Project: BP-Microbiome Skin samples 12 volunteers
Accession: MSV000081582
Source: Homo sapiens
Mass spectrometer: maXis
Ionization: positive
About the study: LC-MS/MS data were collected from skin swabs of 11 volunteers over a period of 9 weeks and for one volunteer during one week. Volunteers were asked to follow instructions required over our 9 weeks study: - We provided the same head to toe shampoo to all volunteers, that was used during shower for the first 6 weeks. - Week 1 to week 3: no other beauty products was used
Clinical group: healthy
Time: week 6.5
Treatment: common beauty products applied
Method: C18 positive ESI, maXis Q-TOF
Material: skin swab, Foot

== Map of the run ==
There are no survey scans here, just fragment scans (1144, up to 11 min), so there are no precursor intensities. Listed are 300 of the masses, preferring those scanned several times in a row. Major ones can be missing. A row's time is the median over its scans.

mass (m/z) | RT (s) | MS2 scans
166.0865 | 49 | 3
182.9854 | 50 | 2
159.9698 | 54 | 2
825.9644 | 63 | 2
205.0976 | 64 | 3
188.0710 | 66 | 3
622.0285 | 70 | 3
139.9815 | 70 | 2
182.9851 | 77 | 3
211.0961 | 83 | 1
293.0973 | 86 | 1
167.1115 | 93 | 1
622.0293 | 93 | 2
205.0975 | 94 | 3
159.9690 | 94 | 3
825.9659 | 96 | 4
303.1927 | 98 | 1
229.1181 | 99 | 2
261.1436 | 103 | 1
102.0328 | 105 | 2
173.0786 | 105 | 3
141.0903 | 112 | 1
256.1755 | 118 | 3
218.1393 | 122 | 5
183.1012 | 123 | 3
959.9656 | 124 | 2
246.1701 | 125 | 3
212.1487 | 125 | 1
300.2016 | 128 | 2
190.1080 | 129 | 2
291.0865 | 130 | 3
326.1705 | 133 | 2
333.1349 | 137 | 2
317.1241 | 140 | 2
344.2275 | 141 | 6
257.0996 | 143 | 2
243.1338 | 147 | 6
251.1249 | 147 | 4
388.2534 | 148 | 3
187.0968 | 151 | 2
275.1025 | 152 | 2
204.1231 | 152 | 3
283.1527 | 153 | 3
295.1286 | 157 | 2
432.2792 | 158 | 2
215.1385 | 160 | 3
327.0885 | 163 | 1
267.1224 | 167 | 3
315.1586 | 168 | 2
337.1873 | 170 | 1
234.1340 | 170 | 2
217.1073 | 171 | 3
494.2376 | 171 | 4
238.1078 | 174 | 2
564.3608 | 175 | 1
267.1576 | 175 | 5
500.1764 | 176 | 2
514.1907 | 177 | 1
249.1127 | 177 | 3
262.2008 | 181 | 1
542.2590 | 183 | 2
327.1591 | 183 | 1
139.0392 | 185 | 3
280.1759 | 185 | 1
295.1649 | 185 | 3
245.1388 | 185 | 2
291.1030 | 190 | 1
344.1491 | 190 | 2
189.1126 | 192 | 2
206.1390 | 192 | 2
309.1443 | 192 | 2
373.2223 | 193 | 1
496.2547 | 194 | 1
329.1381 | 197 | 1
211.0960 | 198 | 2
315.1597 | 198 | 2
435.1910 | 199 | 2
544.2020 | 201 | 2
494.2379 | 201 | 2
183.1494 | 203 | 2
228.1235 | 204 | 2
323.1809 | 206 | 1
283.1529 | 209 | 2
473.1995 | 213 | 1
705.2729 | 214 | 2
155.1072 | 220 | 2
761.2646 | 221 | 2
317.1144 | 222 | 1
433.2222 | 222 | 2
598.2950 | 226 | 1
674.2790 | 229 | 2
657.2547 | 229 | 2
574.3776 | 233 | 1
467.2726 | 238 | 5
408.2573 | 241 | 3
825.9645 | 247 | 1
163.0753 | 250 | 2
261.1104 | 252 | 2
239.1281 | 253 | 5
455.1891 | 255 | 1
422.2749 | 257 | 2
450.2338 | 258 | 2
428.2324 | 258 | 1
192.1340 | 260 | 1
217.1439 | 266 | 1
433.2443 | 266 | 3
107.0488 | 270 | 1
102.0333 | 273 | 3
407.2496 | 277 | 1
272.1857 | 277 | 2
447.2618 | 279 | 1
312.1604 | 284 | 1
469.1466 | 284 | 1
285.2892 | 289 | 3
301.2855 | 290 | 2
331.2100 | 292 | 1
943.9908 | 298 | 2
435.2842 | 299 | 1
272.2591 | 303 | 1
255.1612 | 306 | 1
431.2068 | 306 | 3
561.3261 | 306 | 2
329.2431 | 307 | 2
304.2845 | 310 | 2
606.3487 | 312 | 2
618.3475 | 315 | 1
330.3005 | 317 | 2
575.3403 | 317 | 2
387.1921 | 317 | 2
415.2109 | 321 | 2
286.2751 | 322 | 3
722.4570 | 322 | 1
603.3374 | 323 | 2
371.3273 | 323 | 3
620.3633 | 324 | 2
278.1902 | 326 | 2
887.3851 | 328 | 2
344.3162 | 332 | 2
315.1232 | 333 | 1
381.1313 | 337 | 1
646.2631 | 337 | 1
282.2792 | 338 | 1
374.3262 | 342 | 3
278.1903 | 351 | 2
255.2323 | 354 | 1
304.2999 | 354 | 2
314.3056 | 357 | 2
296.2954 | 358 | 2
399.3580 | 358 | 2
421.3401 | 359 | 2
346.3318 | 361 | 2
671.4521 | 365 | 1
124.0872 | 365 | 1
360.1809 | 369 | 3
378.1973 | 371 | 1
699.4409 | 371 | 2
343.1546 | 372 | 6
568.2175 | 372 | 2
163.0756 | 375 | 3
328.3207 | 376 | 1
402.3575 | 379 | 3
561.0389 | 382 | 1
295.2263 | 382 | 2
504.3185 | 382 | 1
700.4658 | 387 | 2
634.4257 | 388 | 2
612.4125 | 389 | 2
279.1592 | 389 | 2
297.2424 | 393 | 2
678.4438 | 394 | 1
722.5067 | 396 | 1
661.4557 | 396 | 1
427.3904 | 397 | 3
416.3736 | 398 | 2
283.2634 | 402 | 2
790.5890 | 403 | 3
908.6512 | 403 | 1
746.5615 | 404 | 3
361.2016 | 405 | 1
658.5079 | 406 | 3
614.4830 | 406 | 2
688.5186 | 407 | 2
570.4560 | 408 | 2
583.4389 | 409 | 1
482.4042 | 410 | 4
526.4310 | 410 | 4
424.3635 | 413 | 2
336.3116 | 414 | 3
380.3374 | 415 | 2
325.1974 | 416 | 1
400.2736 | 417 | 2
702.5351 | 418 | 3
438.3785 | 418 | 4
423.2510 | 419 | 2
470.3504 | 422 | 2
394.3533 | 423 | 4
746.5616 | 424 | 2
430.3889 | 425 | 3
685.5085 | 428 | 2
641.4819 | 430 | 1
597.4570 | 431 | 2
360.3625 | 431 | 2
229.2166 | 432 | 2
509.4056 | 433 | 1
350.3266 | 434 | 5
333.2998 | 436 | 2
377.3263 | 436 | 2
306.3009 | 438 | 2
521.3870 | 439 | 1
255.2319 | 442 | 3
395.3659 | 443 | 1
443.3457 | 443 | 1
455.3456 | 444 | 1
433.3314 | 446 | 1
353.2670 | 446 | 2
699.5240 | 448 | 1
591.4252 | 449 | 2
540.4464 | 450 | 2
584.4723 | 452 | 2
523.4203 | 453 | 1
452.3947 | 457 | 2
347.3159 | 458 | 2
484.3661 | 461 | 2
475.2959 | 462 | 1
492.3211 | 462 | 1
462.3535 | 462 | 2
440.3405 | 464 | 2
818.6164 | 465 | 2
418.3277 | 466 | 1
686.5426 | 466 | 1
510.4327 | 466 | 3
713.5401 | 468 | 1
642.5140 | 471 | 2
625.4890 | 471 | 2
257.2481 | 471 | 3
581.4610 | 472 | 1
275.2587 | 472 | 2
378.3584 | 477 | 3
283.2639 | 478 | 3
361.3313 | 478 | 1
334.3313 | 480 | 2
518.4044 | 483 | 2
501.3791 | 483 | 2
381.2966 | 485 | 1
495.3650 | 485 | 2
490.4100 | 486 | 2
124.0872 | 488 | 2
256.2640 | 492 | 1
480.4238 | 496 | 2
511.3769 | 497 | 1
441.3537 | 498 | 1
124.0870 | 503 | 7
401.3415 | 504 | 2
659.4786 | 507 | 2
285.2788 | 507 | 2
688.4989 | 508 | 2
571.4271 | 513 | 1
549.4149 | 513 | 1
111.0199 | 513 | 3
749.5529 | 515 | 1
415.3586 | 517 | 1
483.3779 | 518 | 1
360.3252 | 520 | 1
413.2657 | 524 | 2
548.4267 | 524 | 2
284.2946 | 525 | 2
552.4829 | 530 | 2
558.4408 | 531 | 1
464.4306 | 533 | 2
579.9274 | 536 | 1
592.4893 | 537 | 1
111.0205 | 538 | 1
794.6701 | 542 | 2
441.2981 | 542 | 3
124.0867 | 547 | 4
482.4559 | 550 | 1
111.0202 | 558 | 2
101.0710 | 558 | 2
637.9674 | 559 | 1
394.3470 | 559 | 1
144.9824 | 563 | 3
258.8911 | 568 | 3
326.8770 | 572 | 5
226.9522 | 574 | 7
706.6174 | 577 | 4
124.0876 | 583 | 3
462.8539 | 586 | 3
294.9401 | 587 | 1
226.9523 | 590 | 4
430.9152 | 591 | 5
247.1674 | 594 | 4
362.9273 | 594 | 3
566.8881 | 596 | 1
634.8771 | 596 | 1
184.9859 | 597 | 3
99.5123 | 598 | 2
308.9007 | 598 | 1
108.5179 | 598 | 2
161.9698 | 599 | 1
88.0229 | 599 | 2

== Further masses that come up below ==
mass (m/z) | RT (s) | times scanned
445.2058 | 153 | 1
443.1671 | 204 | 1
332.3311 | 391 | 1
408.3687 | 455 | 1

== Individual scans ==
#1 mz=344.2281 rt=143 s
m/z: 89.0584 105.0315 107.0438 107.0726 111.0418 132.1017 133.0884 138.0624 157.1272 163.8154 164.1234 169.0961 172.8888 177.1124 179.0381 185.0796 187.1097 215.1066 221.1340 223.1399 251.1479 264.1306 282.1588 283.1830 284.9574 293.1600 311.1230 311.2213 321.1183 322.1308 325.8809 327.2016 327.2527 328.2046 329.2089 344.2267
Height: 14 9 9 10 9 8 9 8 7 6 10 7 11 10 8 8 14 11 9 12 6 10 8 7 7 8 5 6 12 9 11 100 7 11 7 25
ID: heptaethylene glycol, OCCOCCOCCOCCOCCOCCOCCO; C14H30O8, [M+NH4]+. No standard was run. (p = 0.91). Class: Organooxygen compounds. A better scan would help confirm this.
Peak assignments: 344.2267: precursor; 327.2016: C14H31O8+ (NH3 lost); 251.1479: C11H23O6+ (*COCCOCCOCCOCCOCCO); 185.0796: C9H13O4+; 177.1124: C8H17O4+ (*CCOCCOCCOCCO); 89.0584: C4H9O2+ (*CCOCCO)
Chance of each structure for C14H30O8 [M+NH4]+: heptaethylene glycol, OCCOCCOCCOCCOCCOCCOCCO (0.91); not listed (0.09)

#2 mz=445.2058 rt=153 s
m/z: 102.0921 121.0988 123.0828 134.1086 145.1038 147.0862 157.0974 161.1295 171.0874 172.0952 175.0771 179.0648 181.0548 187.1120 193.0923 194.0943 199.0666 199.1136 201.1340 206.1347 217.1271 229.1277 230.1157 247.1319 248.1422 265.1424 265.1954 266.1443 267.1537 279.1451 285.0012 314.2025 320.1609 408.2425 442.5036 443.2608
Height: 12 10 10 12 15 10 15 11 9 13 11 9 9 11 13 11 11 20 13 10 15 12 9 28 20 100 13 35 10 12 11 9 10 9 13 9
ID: [M+H]+ of C21H32O10; probably dihydrophaseic acid 4-O-glucoside, CC(C=CC1(O)C2(C)COC1(C)CC(OC1OC(CO)C(O)C(O)C1O)C2)=CC(=O)O or a near isomer.

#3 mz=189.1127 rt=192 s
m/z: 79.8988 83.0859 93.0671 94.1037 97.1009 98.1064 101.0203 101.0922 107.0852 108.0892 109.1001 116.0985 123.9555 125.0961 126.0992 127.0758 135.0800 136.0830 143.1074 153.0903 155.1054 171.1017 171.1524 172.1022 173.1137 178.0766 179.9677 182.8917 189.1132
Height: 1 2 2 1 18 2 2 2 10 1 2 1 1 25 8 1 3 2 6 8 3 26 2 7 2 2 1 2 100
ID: Level 3: C9H16O4 | [M+H]+ | Azelaic acid or isomer | O=C(O)CCCCCCCC(=O)O Shorthand FA 9:1;O2. (Fatty Acyls).
Peak assignments: 189.1132: precursor; 171.1017: C9H15O3+ (H2O lost); 153.0903: C9H13O2+ (2 H2O lost); 143.1074: C8H15O2+ (CH2O2 lost); 135.0800: C9H11O+ (3 H2O lost); 125.0961: C8H13O+ (CH2O2 + H2O lost); 107.0852: C8H11+; 97.1009: C7H13+ (C2H4O4 lost); 83.0859: C6H11+

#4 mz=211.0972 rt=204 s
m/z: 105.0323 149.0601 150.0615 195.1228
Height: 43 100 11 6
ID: Likely 2-(2-Hydroxyethoxy)ethyl benzoate, O=C(OCCOCCO)c1ccccc1 (C11H14O4, [M+H]+). (p = 0.77). Class: Benzene and substituted derivatives. A better scan would help confirm this.
Peak assignments: 149.0601: C9H9O2+ (*CCOC(=O)c1ccccc1); 105.0323: C7H5O+ benzoyl
Chance of each structure for C11H14O4 [M+H]+: 2-(2-Hydroxyethoxy)ethyl benzoate, O=C(OCCOCCO)c1ccccc1 (0.77); not listed (0.23)

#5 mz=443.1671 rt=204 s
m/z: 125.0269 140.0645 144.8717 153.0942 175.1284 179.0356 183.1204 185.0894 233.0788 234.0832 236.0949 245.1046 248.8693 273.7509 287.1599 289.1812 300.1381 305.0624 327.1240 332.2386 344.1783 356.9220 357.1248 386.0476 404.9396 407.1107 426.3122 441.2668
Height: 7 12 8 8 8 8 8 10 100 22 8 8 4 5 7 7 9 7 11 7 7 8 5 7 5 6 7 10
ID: Likely 2-(2-Hydroxyethoxy)ethyl benzoate, O=C(OCCOCCO)c1ccccc1 (C11H14O4, [2M+Na]+). (p = 0.71). Class: Benzene and substituted derivatives. This ion alone may not settle the call.
Peak assignments: 327.1240: C19H19O5+; 305.0624: C13H14NaO7+; 289.1812: C18H25O3+; 287.1599: C16H24NaO3+

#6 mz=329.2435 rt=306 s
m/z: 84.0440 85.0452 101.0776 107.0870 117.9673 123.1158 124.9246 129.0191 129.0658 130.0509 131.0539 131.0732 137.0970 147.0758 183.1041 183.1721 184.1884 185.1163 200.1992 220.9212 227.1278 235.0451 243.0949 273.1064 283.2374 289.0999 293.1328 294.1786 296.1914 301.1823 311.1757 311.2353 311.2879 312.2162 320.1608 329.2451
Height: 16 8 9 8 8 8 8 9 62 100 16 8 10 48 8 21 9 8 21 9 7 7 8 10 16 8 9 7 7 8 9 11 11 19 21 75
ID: Tentatively 5-amino-2-(dodecanoylamino)-5-oxopentanoic acid, CCCCCCCCCCCC(=O)NC(CCC(N)=O)C(=O)O or a related isomer (C17H32N2O4, [M+H]+). (p = 0.62). Class: Carboxylic acids and derivatives.
Peak assignments: 329.2451: precursor; 312.2162: C17H30NO4+ (NH3 lost); 311.2353: C17H31N2O3+ (H2O lost); 283.2374: C16H31N2O2+ (CH2O2 lost); 227.1278: C12H19O4+; 200.1992: C12H26NO+; 185.1163: C10H17O3+; 147.0758: C5H11N2O3+; 137.0970: C9H13O+; 130.0509: C5H8NO3+; 129.0658: C5H9N2O2+; 129.0191: C5H5O4+; 123.1158: C9H15+; 84.0440: C4H6NO+
Chance of each structure for C17H32N2O4 [M+H]+: 5-amino-2-(dodecanoylamino)-5-oxopentanoic acid, CCCCCCCCCCCC(=O)NC(CCC(N)=O)C(=O)O (0.43); 5-amino-4-(dodecanoylamino)-5-oxopentanoic acid, CCCCCCCCCCCC(=O)NC(CCC(=O)O)C(N)=O (0.04); not listed (0.53)

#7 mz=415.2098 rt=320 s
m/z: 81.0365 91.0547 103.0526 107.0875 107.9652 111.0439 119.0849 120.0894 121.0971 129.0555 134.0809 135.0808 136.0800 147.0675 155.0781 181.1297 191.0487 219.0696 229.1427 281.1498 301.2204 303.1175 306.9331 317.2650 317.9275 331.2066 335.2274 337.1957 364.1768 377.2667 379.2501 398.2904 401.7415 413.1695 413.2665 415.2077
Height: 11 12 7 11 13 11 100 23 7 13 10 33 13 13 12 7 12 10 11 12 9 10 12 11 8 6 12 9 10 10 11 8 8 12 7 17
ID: Tentatively CC(=O)OCC(=CC(=O)O)CCC1C(C=O)=CC(O)C2C(C)(C)CCCC12C or a related isomer (C22H32O6, [M+Na]+). (p = 0.57).
Peak assignments: 415.2077: precursor; 303.1175: C15H20NaO5+; 281.1498: C17H22NaO2+; 135.0808: C9H11O+; 129.0555: C6H9O3+; 119.0849: C9H11+; 111.0439: C6H7O2+; 91.0547: C7H7+
Chance of each structure for C22H32O6 [M+Na]+: CC(=O)OCC(=CC(=O)O)CCC1C(C=O)=CC(O)C2C(C)(C)CCCC12C (0.31); not listed (0.69)

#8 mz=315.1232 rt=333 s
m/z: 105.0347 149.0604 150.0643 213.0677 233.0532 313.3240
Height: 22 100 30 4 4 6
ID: Likely Diethylene glycol dibenzoate, O=C(OCCOCCOC(=O)c1ccccc1)c1ccccc1 (C18H18O5, [M+H]+). A better scan would help confirm this. (p = 0.87).
Peak assignments: 213.0677: C17H9+; 149.0604: C9H9O2+ (*CCOC(=O)c1ccccc1); 105.0347: C7H5O+ benzoyl
Chance of each structure for C18H18O5 [M+H]+: Diethylene glycol dibenzoate, O=C(OCCOCCOC(=O)c1ccccc1)c1ccccc1 (0.87); not listed (0.13)

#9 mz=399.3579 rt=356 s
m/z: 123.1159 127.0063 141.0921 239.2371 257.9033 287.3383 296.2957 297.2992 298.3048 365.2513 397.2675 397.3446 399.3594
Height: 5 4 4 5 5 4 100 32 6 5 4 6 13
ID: [M+H]+ of C23H46N2O3; probably pendecamaine, CCCCCCCCCCCCCCCC(=O)NCCC[N+](C)(C)CC(=O)[O-] or a near isomer. A better scan would help confirm this. (p = 0.75).
Peak assignments: 399.3594: precursor; 296.2957: C19H38NO+; 239.2371: C16H31O+; 141.0921: C8H13O2+; 123.1159: C9H15+

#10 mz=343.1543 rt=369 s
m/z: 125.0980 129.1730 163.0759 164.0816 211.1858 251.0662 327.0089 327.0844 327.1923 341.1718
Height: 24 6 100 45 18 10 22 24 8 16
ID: Tentatively Di(propylene glycol) dibenzoate, CC(COCC(C)OC(=O)c1ccccc1)OC(=O)c1ccccc1 (C20H22O5, [M+H]+). (p = 0.67).
Peak assignments: 163.0759: C10H11O2+
Chance of each structure for C20H22O5 [M+H]+: Di(propylene glycol) dibenzoate, CC(COCC(C)OC(=O)c1ccccc1)OC(=O)c1ccccc1 (0.67); not listed (0.33)

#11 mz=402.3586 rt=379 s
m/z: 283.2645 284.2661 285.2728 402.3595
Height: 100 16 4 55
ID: Tentatively 2-hexadecanoyloxyethyl-bis(2-hydroxyethyl)-methylazanium, CCCCCCCCCCCCCCCC(=O)OCC[N+](C)(CCO)CCO or a related isomer (C23H48NO4, [M]+). A better scan would help confirm this. (p = 0.64).
Peak assignments: 402.3595: precursor; 283.2645: C18H35O2+

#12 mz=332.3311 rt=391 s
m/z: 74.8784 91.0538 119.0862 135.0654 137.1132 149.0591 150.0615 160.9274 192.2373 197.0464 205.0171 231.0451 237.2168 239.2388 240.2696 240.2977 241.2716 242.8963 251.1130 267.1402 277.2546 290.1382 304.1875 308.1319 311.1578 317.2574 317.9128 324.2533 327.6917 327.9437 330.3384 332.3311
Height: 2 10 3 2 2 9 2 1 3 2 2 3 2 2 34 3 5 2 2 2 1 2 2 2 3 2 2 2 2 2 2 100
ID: Tentatively Benzyl-dimethyl-tetradecylammonium, CCCCCCCCCCCCCC[N+](C)(C)Cc1ccccc1 or a related isomer (C23H42N, [M]+). (p = 0.62). Class: Benzene and substituted derivatives.
Peak assignments: 332.3311: precursor; 240.2696: C16H34N+ (C7H8 lost); 119.0862: C9H11+; 91.0538: C7H7+

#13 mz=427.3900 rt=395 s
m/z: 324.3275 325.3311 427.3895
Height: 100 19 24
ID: Tentatively carboxymethyl-dimethyl-[3-(octadecanoylamino)propyl]azanium, CCCCCCCCCCCCCCCCCC(=O)NCCC[N+](C)(C)CC(=O)[O-] or a related isomer (C25H50N2O3, [M+H]+). (p = 0.69).
Peak assignments: 427.3895: precursor; 324.3275: C21H42NO+

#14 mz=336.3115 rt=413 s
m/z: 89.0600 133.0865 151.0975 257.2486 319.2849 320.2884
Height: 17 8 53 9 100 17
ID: [M+NH4]+ of C18H38O4; probably Triethylene Glycol Monododecyl Ether, CCCCCCCCCCCCOCCOCCOCCO or a near isomer. (p = 0.79). Class: Organooxygen compounds.
Peak assignments: 319.2849: C18H39O4+ (NH3 lost); 257.2486: C16H33O2+; 151.0975: C6H15O4+

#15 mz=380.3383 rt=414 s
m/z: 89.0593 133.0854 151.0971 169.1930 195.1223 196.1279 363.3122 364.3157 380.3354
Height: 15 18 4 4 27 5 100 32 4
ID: [M+NH4]+ of C20H42O5; probably 3,6,9,12-Tetraoxatetracosan-1-ol, CCCCCCCCCCCCOCCOCCOCCOCCO or a near isomer. (p = 0.83). Class: Organooxygen compounds.
Peak assignments: 380.3354: precursor; 363.3122: C20H43O5+ (NH3 lost); 195.1223: C8H19O5+; 151.0971: C6H15O4+

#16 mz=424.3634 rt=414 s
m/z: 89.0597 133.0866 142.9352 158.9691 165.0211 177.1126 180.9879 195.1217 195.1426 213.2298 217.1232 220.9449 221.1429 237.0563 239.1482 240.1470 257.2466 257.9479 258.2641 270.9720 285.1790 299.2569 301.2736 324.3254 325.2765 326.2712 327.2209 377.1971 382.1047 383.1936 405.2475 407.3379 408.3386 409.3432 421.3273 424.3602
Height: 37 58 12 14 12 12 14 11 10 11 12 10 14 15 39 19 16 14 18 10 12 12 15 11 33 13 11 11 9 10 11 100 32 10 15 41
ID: Tentatively Laureth-5, CCCCCCCCCCCCOCCOCCOCCOCCOCCO or a related isomer (C22H46O6, [M+NH4]+).

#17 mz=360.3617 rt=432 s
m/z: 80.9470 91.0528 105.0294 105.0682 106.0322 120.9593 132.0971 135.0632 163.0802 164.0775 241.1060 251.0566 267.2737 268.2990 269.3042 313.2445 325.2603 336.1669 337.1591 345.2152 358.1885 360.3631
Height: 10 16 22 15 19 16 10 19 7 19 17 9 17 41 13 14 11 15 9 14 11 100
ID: Tentatively Cetalkonium, CCCCCCCCCCCCCCCC[N+](C)(C)Cc1ccccc1 or a related isomer (C25H46N, [M]+). Some main peaks are unassigned, so the spectrum may be mixed.

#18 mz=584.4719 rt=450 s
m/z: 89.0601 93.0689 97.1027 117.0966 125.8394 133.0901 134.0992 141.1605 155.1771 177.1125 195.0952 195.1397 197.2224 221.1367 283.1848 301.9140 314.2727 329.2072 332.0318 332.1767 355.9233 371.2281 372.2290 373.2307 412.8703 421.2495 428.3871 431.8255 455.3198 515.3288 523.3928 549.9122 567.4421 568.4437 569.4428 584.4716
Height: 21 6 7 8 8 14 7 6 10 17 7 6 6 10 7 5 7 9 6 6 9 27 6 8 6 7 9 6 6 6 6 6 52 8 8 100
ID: [M+NH4]+ of C30H62O9; probably CCCCCCCCCCCCCCOCCOCCOCCOCCOCCOCCOCCOCCO or a near isomer.

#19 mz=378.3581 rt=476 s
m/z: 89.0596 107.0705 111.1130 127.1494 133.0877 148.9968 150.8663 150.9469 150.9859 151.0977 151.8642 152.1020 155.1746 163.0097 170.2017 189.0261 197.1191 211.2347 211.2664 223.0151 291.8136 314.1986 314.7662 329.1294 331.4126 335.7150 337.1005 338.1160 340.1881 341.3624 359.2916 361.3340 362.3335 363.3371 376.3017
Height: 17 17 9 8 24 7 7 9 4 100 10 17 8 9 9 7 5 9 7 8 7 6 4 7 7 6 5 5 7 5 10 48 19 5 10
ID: Tentatively 2-[2-(2-pentadecoxyethoxy)ethoxy]ethanol, CCCCCCCCCCCCCCCOCCOCCOCCO or a related isomer (C21H44O4, [M+NH4]+). (p = 0.66).
Peak assignments: 361.3340: C21H45O4+ (NH3 lost); 151.0977: C6H15O4+; 127.1494: C9H19+; 107.0705: C4H11O3+

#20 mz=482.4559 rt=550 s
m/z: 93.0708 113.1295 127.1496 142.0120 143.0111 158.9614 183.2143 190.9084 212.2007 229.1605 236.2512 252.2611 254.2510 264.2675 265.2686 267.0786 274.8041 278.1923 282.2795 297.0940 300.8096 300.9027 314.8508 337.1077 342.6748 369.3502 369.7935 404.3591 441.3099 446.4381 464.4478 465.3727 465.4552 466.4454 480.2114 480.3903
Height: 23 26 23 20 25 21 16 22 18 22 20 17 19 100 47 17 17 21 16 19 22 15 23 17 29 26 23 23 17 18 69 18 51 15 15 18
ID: Fragments are those of a ceramide. Mass fits Cer 18:1;O2/12:0, C30H59NO3, as [M+H]+.
Peak assignments: 464.4478: C30H58NO2+ (H2O lost); 446.4381: C30H56NO+ (2 H2O lost); 369.3502: C27H45+; 282.2795: C18H36NO+; 264.2675: C18H34N+; 212.2007: C13H26NO+; 93.0708: C7H9+

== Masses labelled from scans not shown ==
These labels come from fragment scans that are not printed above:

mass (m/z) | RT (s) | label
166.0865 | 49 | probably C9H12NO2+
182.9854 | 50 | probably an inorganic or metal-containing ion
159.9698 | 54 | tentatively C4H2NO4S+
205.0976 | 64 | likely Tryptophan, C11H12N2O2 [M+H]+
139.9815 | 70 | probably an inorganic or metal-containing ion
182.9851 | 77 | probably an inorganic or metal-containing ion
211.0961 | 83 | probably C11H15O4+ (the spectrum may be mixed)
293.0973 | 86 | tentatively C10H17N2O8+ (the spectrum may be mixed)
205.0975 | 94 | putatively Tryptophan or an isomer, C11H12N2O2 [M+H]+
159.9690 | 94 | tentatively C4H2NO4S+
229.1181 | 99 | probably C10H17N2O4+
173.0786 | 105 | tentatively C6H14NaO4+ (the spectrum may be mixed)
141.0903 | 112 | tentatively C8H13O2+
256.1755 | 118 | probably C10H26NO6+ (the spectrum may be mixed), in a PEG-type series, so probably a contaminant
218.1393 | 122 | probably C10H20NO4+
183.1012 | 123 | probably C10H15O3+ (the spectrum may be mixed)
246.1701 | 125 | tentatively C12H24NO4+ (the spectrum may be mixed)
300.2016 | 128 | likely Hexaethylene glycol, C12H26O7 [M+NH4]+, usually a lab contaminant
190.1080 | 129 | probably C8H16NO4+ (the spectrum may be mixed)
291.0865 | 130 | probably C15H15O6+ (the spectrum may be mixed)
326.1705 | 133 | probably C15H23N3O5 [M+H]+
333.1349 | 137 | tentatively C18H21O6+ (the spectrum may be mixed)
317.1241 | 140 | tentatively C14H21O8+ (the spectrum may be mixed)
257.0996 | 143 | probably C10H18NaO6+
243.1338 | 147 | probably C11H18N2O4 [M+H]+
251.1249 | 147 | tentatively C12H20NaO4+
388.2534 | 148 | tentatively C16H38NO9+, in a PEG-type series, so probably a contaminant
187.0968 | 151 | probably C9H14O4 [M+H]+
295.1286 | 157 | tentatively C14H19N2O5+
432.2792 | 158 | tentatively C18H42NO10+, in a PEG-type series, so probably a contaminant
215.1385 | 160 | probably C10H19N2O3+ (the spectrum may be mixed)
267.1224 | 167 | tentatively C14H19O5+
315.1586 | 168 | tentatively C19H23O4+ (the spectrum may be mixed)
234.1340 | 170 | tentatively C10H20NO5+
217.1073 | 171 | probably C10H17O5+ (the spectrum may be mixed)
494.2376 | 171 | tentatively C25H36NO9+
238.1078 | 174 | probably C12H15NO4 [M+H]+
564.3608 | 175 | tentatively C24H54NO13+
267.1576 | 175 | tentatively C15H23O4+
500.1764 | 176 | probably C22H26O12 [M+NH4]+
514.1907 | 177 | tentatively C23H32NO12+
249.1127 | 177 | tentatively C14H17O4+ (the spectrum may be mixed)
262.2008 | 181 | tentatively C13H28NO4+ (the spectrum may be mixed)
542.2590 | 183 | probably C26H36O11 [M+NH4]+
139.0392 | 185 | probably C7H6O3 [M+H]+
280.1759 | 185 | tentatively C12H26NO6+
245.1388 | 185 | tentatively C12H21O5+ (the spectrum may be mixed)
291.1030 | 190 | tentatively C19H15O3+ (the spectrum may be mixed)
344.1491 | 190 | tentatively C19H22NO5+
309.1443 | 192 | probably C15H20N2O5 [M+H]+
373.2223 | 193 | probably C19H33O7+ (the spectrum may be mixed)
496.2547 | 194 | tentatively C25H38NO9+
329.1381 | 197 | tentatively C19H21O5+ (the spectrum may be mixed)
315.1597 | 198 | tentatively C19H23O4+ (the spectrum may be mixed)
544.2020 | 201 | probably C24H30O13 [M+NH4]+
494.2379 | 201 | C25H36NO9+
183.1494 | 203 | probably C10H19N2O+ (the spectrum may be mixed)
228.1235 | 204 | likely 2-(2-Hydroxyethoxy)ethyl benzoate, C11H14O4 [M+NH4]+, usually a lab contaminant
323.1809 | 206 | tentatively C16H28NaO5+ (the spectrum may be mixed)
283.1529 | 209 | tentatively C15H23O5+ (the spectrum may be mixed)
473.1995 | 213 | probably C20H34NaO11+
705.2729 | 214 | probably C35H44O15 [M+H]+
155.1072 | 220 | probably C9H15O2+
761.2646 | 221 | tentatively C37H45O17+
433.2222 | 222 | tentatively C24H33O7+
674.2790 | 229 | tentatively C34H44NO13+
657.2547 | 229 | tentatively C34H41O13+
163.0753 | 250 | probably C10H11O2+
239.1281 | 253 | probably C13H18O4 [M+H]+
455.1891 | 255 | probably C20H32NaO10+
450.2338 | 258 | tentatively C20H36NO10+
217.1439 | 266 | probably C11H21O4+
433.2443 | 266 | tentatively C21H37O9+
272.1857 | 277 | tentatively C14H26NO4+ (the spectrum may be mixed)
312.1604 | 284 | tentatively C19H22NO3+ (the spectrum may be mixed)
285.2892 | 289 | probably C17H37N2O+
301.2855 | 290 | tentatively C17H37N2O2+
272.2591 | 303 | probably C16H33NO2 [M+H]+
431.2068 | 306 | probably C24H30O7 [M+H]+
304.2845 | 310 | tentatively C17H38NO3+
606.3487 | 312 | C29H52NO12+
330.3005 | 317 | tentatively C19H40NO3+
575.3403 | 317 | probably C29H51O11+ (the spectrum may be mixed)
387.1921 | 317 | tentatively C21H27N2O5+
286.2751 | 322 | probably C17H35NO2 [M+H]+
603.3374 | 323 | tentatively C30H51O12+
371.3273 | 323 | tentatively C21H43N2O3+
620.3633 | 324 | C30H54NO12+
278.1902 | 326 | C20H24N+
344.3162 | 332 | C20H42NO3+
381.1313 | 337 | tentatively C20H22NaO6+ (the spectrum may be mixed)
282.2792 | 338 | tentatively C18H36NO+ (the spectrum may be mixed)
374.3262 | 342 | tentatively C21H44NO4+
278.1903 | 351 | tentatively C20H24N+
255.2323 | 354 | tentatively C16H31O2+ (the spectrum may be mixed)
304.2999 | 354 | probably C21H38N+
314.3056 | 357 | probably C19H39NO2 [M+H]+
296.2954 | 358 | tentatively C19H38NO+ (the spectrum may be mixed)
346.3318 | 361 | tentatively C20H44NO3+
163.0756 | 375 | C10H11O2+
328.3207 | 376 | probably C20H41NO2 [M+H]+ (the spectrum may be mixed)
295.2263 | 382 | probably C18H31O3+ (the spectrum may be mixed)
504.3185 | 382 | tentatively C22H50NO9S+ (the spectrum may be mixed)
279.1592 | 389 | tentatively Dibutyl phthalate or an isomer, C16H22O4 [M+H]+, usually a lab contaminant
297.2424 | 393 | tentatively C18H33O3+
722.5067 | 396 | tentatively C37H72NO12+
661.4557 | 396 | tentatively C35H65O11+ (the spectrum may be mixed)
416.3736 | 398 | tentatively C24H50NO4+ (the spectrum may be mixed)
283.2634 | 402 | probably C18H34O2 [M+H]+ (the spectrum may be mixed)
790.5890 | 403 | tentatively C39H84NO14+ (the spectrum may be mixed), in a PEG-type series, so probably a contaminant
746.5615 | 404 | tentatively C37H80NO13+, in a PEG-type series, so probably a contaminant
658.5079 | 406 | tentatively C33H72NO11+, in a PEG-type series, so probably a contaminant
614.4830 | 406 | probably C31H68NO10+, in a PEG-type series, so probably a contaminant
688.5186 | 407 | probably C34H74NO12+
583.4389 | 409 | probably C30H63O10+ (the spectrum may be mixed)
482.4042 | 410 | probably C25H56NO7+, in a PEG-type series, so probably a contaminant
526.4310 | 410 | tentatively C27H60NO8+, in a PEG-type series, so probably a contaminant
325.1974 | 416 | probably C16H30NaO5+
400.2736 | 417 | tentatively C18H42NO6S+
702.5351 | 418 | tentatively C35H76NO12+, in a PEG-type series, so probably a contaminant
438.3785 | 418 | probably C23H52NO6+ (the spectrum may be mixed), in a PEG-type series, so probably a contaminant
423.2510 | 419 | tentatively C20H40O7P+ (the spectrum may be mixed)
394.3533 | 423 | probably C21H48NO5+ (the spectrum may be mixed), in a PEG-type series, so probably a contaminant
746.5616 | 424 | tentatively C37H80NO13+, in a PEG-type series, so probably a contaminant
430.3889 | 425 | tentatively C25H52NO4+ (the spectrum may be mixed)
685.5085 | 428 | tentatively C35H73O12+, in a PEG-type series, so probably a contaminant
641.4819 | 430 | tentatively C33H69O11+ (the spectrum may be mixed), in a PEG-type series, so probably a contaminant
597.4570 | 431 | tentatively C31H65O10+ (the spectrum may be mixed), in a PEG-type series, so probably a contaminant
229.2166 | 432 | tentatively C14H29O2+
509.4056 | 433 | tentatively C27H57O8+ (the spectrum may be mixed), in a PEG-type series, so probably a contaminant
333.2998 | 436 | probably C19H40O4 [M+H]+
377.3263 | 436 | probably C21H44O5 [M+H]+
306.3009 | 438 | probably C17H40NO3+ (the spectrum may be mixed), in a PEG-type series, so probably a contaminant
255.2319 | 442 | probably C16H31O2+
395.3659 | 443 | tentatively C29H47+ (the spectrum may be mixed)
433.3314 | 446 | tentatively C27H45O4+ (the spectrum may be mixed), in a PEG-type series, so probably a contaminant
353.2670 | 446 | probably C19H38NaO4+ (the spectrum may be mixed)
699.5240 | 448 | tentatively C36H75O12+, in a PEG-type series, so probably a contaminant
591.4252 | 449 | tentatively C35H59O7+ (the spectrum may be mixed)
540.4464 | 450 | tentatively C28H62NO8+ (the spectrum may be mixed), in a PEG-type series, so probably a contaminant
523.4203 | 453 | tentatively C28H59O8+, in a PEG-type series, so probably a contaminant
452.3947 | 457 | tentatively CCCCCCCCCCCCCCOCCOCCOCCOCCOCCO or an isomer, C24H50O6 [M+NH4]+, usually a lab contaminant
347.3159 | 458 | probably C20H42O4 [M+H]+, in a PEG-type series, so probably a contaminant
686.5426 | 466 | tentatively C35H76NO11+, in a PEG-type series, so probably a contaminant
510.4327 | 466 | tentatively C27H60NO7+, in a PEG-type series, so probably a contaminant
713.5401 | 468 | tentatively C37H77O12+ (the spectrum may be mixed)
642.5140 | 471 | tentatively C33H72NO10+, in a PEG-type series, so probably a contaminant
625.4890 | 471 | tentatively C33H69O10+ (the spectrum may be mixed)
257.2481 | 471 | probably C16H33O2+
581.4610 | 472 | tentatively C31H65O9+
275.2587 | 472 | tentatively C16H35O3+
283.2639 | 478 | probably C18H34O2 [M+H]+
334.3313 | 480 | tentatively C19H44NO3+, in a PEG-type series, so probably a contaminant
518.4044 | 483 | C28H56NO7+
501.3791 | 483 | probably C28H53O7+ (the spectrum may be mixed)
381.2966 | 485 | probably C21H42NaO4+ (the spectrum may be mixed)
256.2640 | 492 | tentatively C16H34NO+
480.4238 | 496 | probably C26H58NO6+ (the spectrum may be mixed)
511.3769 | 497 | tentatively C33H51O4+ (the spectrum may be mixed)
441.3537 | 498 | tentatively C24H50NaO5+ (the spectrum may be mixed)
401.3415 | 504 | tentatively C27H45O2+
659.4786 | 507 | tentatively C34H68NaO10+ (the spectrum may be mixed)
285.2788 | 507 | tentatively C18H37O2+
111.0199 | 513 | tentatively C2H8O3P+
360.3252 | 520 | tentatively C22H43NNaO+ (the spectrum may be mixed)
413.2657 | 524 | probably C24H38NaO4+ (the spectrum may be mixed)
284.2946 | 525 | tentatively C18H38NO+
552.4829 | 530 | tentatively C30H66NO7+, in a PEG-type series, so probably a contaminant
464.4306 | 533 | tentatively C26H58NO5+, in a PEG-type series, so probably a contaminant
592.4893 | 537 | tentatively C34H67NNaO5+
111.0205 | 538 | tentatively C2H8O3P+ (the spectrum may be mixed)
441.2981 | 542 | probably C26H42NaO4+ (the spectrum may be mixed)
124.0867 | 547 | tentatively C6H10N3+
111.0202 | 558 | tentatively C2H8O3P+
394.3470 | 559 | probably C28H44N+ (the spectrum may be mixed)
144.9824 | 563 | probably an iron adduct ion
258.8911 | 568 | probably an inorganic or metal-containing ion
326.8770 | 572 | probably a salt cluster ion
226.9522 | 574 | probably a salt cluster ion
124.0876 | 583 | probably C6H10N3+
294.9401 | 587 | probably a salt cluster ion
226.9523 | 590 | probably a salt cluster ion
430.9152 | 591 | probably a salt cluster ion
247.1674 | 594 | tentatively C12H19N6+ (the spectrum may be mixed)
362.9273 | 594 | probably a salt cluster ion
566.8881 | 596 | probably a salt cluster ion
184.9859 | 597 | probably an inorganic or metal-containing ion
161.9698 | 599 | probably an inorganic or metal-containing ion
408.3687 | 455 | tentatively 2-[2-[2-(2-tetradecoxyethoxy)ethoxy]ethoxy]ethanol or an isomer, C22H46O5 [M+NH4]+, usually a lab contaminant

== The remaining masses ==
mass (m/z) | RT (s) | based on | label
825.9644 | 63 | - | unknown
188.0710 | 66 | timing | probably [M+H-NH3]+ of the molecule that gives 205.0976 (likely Tryptophan)
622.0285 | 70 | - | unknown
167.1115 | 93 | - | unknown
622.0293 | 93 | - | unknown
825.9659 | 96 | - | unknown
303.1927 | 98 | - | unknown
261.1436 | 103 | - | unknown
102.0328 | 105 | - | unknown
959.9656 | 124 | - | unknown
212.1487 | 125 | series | likely an ethoxylated polymer, in a series 44.026 Da apart in neutral mass
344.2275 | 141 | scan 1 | likely heptaethylene glycol, C14H30O8 [M+NH4]+, usually a lab contaminant
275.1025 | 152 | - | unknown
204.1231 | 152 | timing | probably [M+NH4]+ of the molecule that gives 187.0968 (C9H14O4)
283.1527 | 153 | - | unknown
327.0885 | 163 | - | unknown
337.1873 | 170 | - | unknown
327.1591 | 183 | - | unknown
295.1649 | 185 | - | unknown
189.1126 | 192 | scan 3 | tentatively Azelaic acid or an isomer, C9H16O4 [M+H]+
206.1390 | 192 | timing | probably [M+NH4]+ of the molecule that gives 189.1126 (tentatively Azelaic acid or an isomer)
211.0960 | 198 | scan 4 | likely 2-(2-Hydroxyethoxy)ethyl benzoate, C11H14O4 [M+H]+, usually a lab contaminant
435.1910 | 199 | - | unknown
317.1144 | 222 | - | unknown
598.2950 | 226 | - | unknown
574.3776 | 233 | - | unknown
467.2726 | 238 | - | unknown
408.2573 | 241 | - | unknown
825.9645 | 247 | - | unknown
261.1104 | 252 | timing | probably [M+Na]+ of the molecule that gives 239.1281 (C13H18O4)
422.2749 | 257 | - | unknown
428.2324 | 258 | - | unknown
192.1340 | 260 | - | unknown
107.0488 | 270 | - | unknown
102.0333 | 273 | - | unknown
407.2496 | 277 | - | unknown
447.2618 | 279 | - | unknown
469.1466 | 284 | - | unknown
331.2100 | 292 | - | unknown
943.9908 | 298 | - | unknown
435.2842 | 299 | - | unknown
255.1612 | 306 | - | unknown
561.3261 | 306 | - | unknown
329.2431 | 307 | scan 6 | tentatively 5-amino-2-(dodecanoylamino)-5-oxopentanoic acid or an isomer, C17H32N2O4 [M+H]+
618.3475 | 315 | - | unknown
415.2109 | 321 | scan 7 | tentatively CC(=O)OCC(=CC(=O)O)CCC1C(C=O)=CC(O)C2C(C)(C)CCCC12C or an isomer, C22H32O6 [M+Na]+
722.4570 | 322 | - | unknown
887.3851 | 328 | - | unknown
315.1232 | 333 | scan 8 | likely Diethylene glycol dibenzoate, C18H18O5 [M+H]+, usually a lab contaminant
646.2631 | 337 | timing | probably [2M+NH4]+ of the molecule that gives 315.1232 (likely Diethylene glycol dibenzoate), usually a lab contaminant
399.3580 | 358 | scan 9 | likely pendecamaine or an isomer, C23H46N2O3 [M+H]+, usually a lab contaminant
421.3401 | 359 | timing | probably [M+Na]+ of the molecule that gives 399.3580 (likely pendecamaine or an isomer), usually a lab contaminant
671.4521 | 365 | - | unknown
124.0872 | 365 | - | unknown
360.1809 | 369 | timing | probably [M+NH4]+ of the molecule that gives 343.1546 (tentatively Di(propylene glycol) dibenzoate), usually a lab contaminant
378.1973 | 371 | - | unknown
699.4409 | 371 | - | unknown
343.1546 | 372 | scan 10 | tentatively Di(propylene glycol) dibenzoate, C20H22O5 [M+H]+, usually a lab contaminant
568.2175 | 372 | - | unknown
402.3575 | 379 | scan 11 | tentatively 2-hexadecanoyloxyethyl-bis(2-hydroxyethyl)-methylazanium or an isomer, C23H48NO4 [M]+, usually a lab contaminant
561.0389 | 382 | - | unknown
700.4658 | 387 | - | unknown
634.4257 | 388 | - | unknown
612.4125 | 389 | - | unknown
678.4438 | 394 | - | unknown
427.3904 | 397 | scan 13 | tentatively carboxymethyl-dimethyl-[3-(octadecanoylamino)propyl]azanium or an isomer, C25H50N2O3 [M+H]+, usually a lab contaminant
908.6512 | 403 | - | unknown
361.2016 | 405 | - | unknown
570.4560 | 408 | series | likely an ethoxylated polymer, in a series 44.026 Da apart in neutral mass
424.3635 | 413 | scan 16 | tentatively Laureth-5 or an isomer, C22H46O6 [M+NH4]+, usually a lab contaminant
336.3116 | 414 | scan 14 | likely Triethylene Glycol Monododecyl Ether or an isomer, C18H38O4 [M+NH4]+, usually a lab contaminant
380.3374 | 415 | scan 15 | likely 3,6,9,12-Tetraoxatetracosan-1-ol or an isomer, C20H42O5 [M+NH4]+, usually a lab contaminant
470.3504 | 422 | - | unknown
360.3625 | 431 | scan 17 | tentatively Cetalkonium or an isomer, C25H46N [M]+ (the spectrum may be mixed), usually a lab contaminant
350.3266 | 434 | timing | probably [M+NH4]+ of the molecule that gives 333.2998 (C19H40O4)
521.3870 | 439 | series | likely an ethoxylated polymer, in a series 44.026 Da apart in neutral mass
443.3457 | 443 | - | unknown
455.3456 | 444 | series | likely an ethoxylated polymer, in a series 44.026 Da apart in neutral mass
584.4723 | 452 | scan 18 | likely CCCCCCCCCCCCCCOCCOCCOCCOCCOCCOCCOCCOCCO or an isomer, C30H62O9 [M+NH4]+, usually a lab contaminant
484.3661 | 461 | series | likely an ethoxylated polymer, in a series 44.026 Da apart in neutral mass
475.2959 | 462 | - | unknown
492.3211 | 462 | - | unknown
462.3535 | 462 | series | likely an ethoxylated polymer, in a series 44.026 Da apart in neutral mass
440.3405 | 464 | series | likely an ethoxylated polymer, in a series 44.026 Da apart in neutral mass
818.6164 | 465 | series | likely an ethoxylated polymer, in a series 44.026 Da apart in neutral mass
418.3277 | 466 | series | likely an ethoxylated polymer, in a series 44.026 Da apart in neutral mass
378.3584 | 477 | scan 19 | tentatively 2-[2-(2-pentadecoxyethoxy)ethoxy]ethanol or an isomer, C21H44O4 [M+NH4]+, usually a lab contaminant
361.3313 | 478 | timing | probably [M+H]+ of the molecule that gives 378.3584 (tentatively 2-[2-(2-pentadecoxyethoxy)ethoxy]ethanol or an isomer), usually a lab contaminant
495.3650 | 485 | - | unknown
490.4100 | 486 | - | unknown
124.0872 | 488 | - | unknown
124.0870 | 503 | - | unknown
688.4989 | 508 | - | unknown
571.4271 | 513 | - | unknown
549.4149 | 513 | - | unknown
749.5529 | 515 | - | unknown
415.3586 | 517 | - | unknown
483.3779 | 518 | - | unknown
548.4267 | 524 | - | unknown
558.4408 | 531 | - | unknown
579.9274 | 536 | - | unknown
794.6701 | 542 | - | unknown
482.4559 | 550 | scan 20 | Cer 18:1;O2/12:0, C30H59NO3 [M+H]+
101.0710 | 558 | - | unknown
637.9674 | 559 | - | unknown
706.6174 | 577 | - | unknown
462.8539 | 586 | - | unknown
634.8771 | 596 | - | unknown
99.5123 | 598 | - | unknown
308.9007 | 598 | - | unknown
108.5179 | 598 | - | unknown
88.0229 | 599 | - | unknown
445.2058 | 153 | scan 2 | likely dihydrophaseic acid 4-O-glucoside or an isomer, C21H32O10 [M+H]+
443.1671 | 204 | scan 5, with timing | probably [2M+Na]+ of the molecule that gives 228.1235 (likely 2-(2-Hydroxyethoxy)ethyl benzoate), usually a lab contaminant
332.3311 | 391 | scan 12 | tentatively Benzyl-dimethyl-tetradecylammonium or an isomer, C23H42N [M]+, usually a lab contaminant

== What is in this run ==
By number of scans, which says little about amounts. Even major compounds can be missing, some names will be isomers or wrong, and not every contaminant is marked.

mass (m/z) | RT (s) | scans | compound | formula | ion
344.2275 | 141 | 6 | likely heptaethylene glycol, usually a lab contaminant | C14H30O8 | [M+NH4]+
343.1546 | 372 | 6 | tentatively Di(propylene glycol) dibenzoate, usually a lab contaminant | C20H22O5 | [M+H]+
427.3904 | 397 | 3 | tentatively carboxymethyl-dimethyl-[3-(octadecanoylamino)propyl]azanium or an isomer, usually a lab contaminant | C25H50N2O3 | [M+H]+
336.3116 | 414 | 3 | likely Triethylene Glycol Monododecyl Ether or an isomer, usually a lab contaminant | C18H38O4 | [M+NH4]+
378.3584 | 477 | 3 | tentatively 2-[2-(2-pentadecoxyethoxy)ethoxy]ethanol or an isomer, usually a lab contaminant | C21H44O4 | [M+NH4]+
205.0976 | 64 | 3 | likely Tryptophan | C11H12N2O2 | [M+H]+
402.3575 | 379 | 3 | tentatively 2-hexadecanoyloxyethyl-bis(2-hydroxyethyl)-methylazanium or an isomer, usually a lab contaminant | C23H48NO4 | [M]+
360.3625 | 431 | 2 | tentatively Cetalkonium or an isomer (the spectrum may be mixed), usually a lab contaminant | C25H46N | [M]+
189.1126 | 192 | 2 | tentatively Azelaic acid or an isomer | C9H16O4 | [M+H]+
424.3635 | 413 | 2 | tentatively Laureth-5 or an isomer, usually a lab contaminant | C22H46O6 | [M+NH4]+
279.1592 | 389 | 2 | tentatively Dibutyl phthalate or an isomer, usually a lab contaminant | C16H22O4 | [M+H]+
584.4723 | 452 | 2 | likely CCCCCCCCCCCCCCOCCOCCOCCOCCOCCOCCOCCOCCO or an isomer, usually a lab contaminant | C30H62O9 | [M+NH4]+
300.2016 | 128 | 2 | likely Hexaethylene glycol, usually a lab contaminant | C12H26O7 | [M+NH4]+
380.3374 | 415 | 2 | likely 3,6,9,12-Tetraoxatetracosan-1-ol or an isomer, usually a lab contaminant | C20H42O5 | [M+NH4]+
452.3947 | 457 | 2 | tentatively CCCCCCCCCCCCCCOCCOCCOCCOCCOCCO or an isomer, usually a lab contaminant | C24H50O6 | [M+NH4]+
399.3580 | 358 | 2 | likely pendecamaine or an isomer, usually a lab contaminant | C23H46N2O3 | [M+H]+
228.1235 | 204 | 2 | likely 2-(2-Hydroxyethoxy)ethyl benzoate, usually a lab contaminant | C11H14O4 | [M+NH4]+
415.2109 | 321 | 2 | tentatively CC(=O)OCC(=CC(=O)O)CCC1C(C=O)=CC(O)C2C(C)(C)CCCC12C or an isomer | C22H32O6 | [M+Na]+
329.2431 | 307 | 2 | tentatively 5-amino-2-(dodecanoylamino)-5-oxopentanoic acid or an isomer | C17H32N2O4 | [M+H]+
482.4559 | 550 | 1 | Cer 18:1;O2/12:0 | C30H59NO3 | [M+H]+
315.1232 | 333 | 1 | likely Diethylene glycol dibenzoate, usually a lab contaminant | C18H18O5 | [M+H]+
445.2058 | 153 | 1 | likely dihydrophaseic acid 4-O-glucoside or an isomer | C21H32O10 | [M+H]+
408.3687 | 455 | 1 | tentatively 2-[2-[2-(2-tetradecoxyethoxy)ethoxy]ethoxy]ethanol or an isomer, usually a lab contaminant | C22H46O5 | [M+NH4]+
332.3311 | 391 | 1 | tentatively Benzyl-dimethyl-tetradecylammonium or an isomer, usually a lab contaminant | C23H42N | [M]+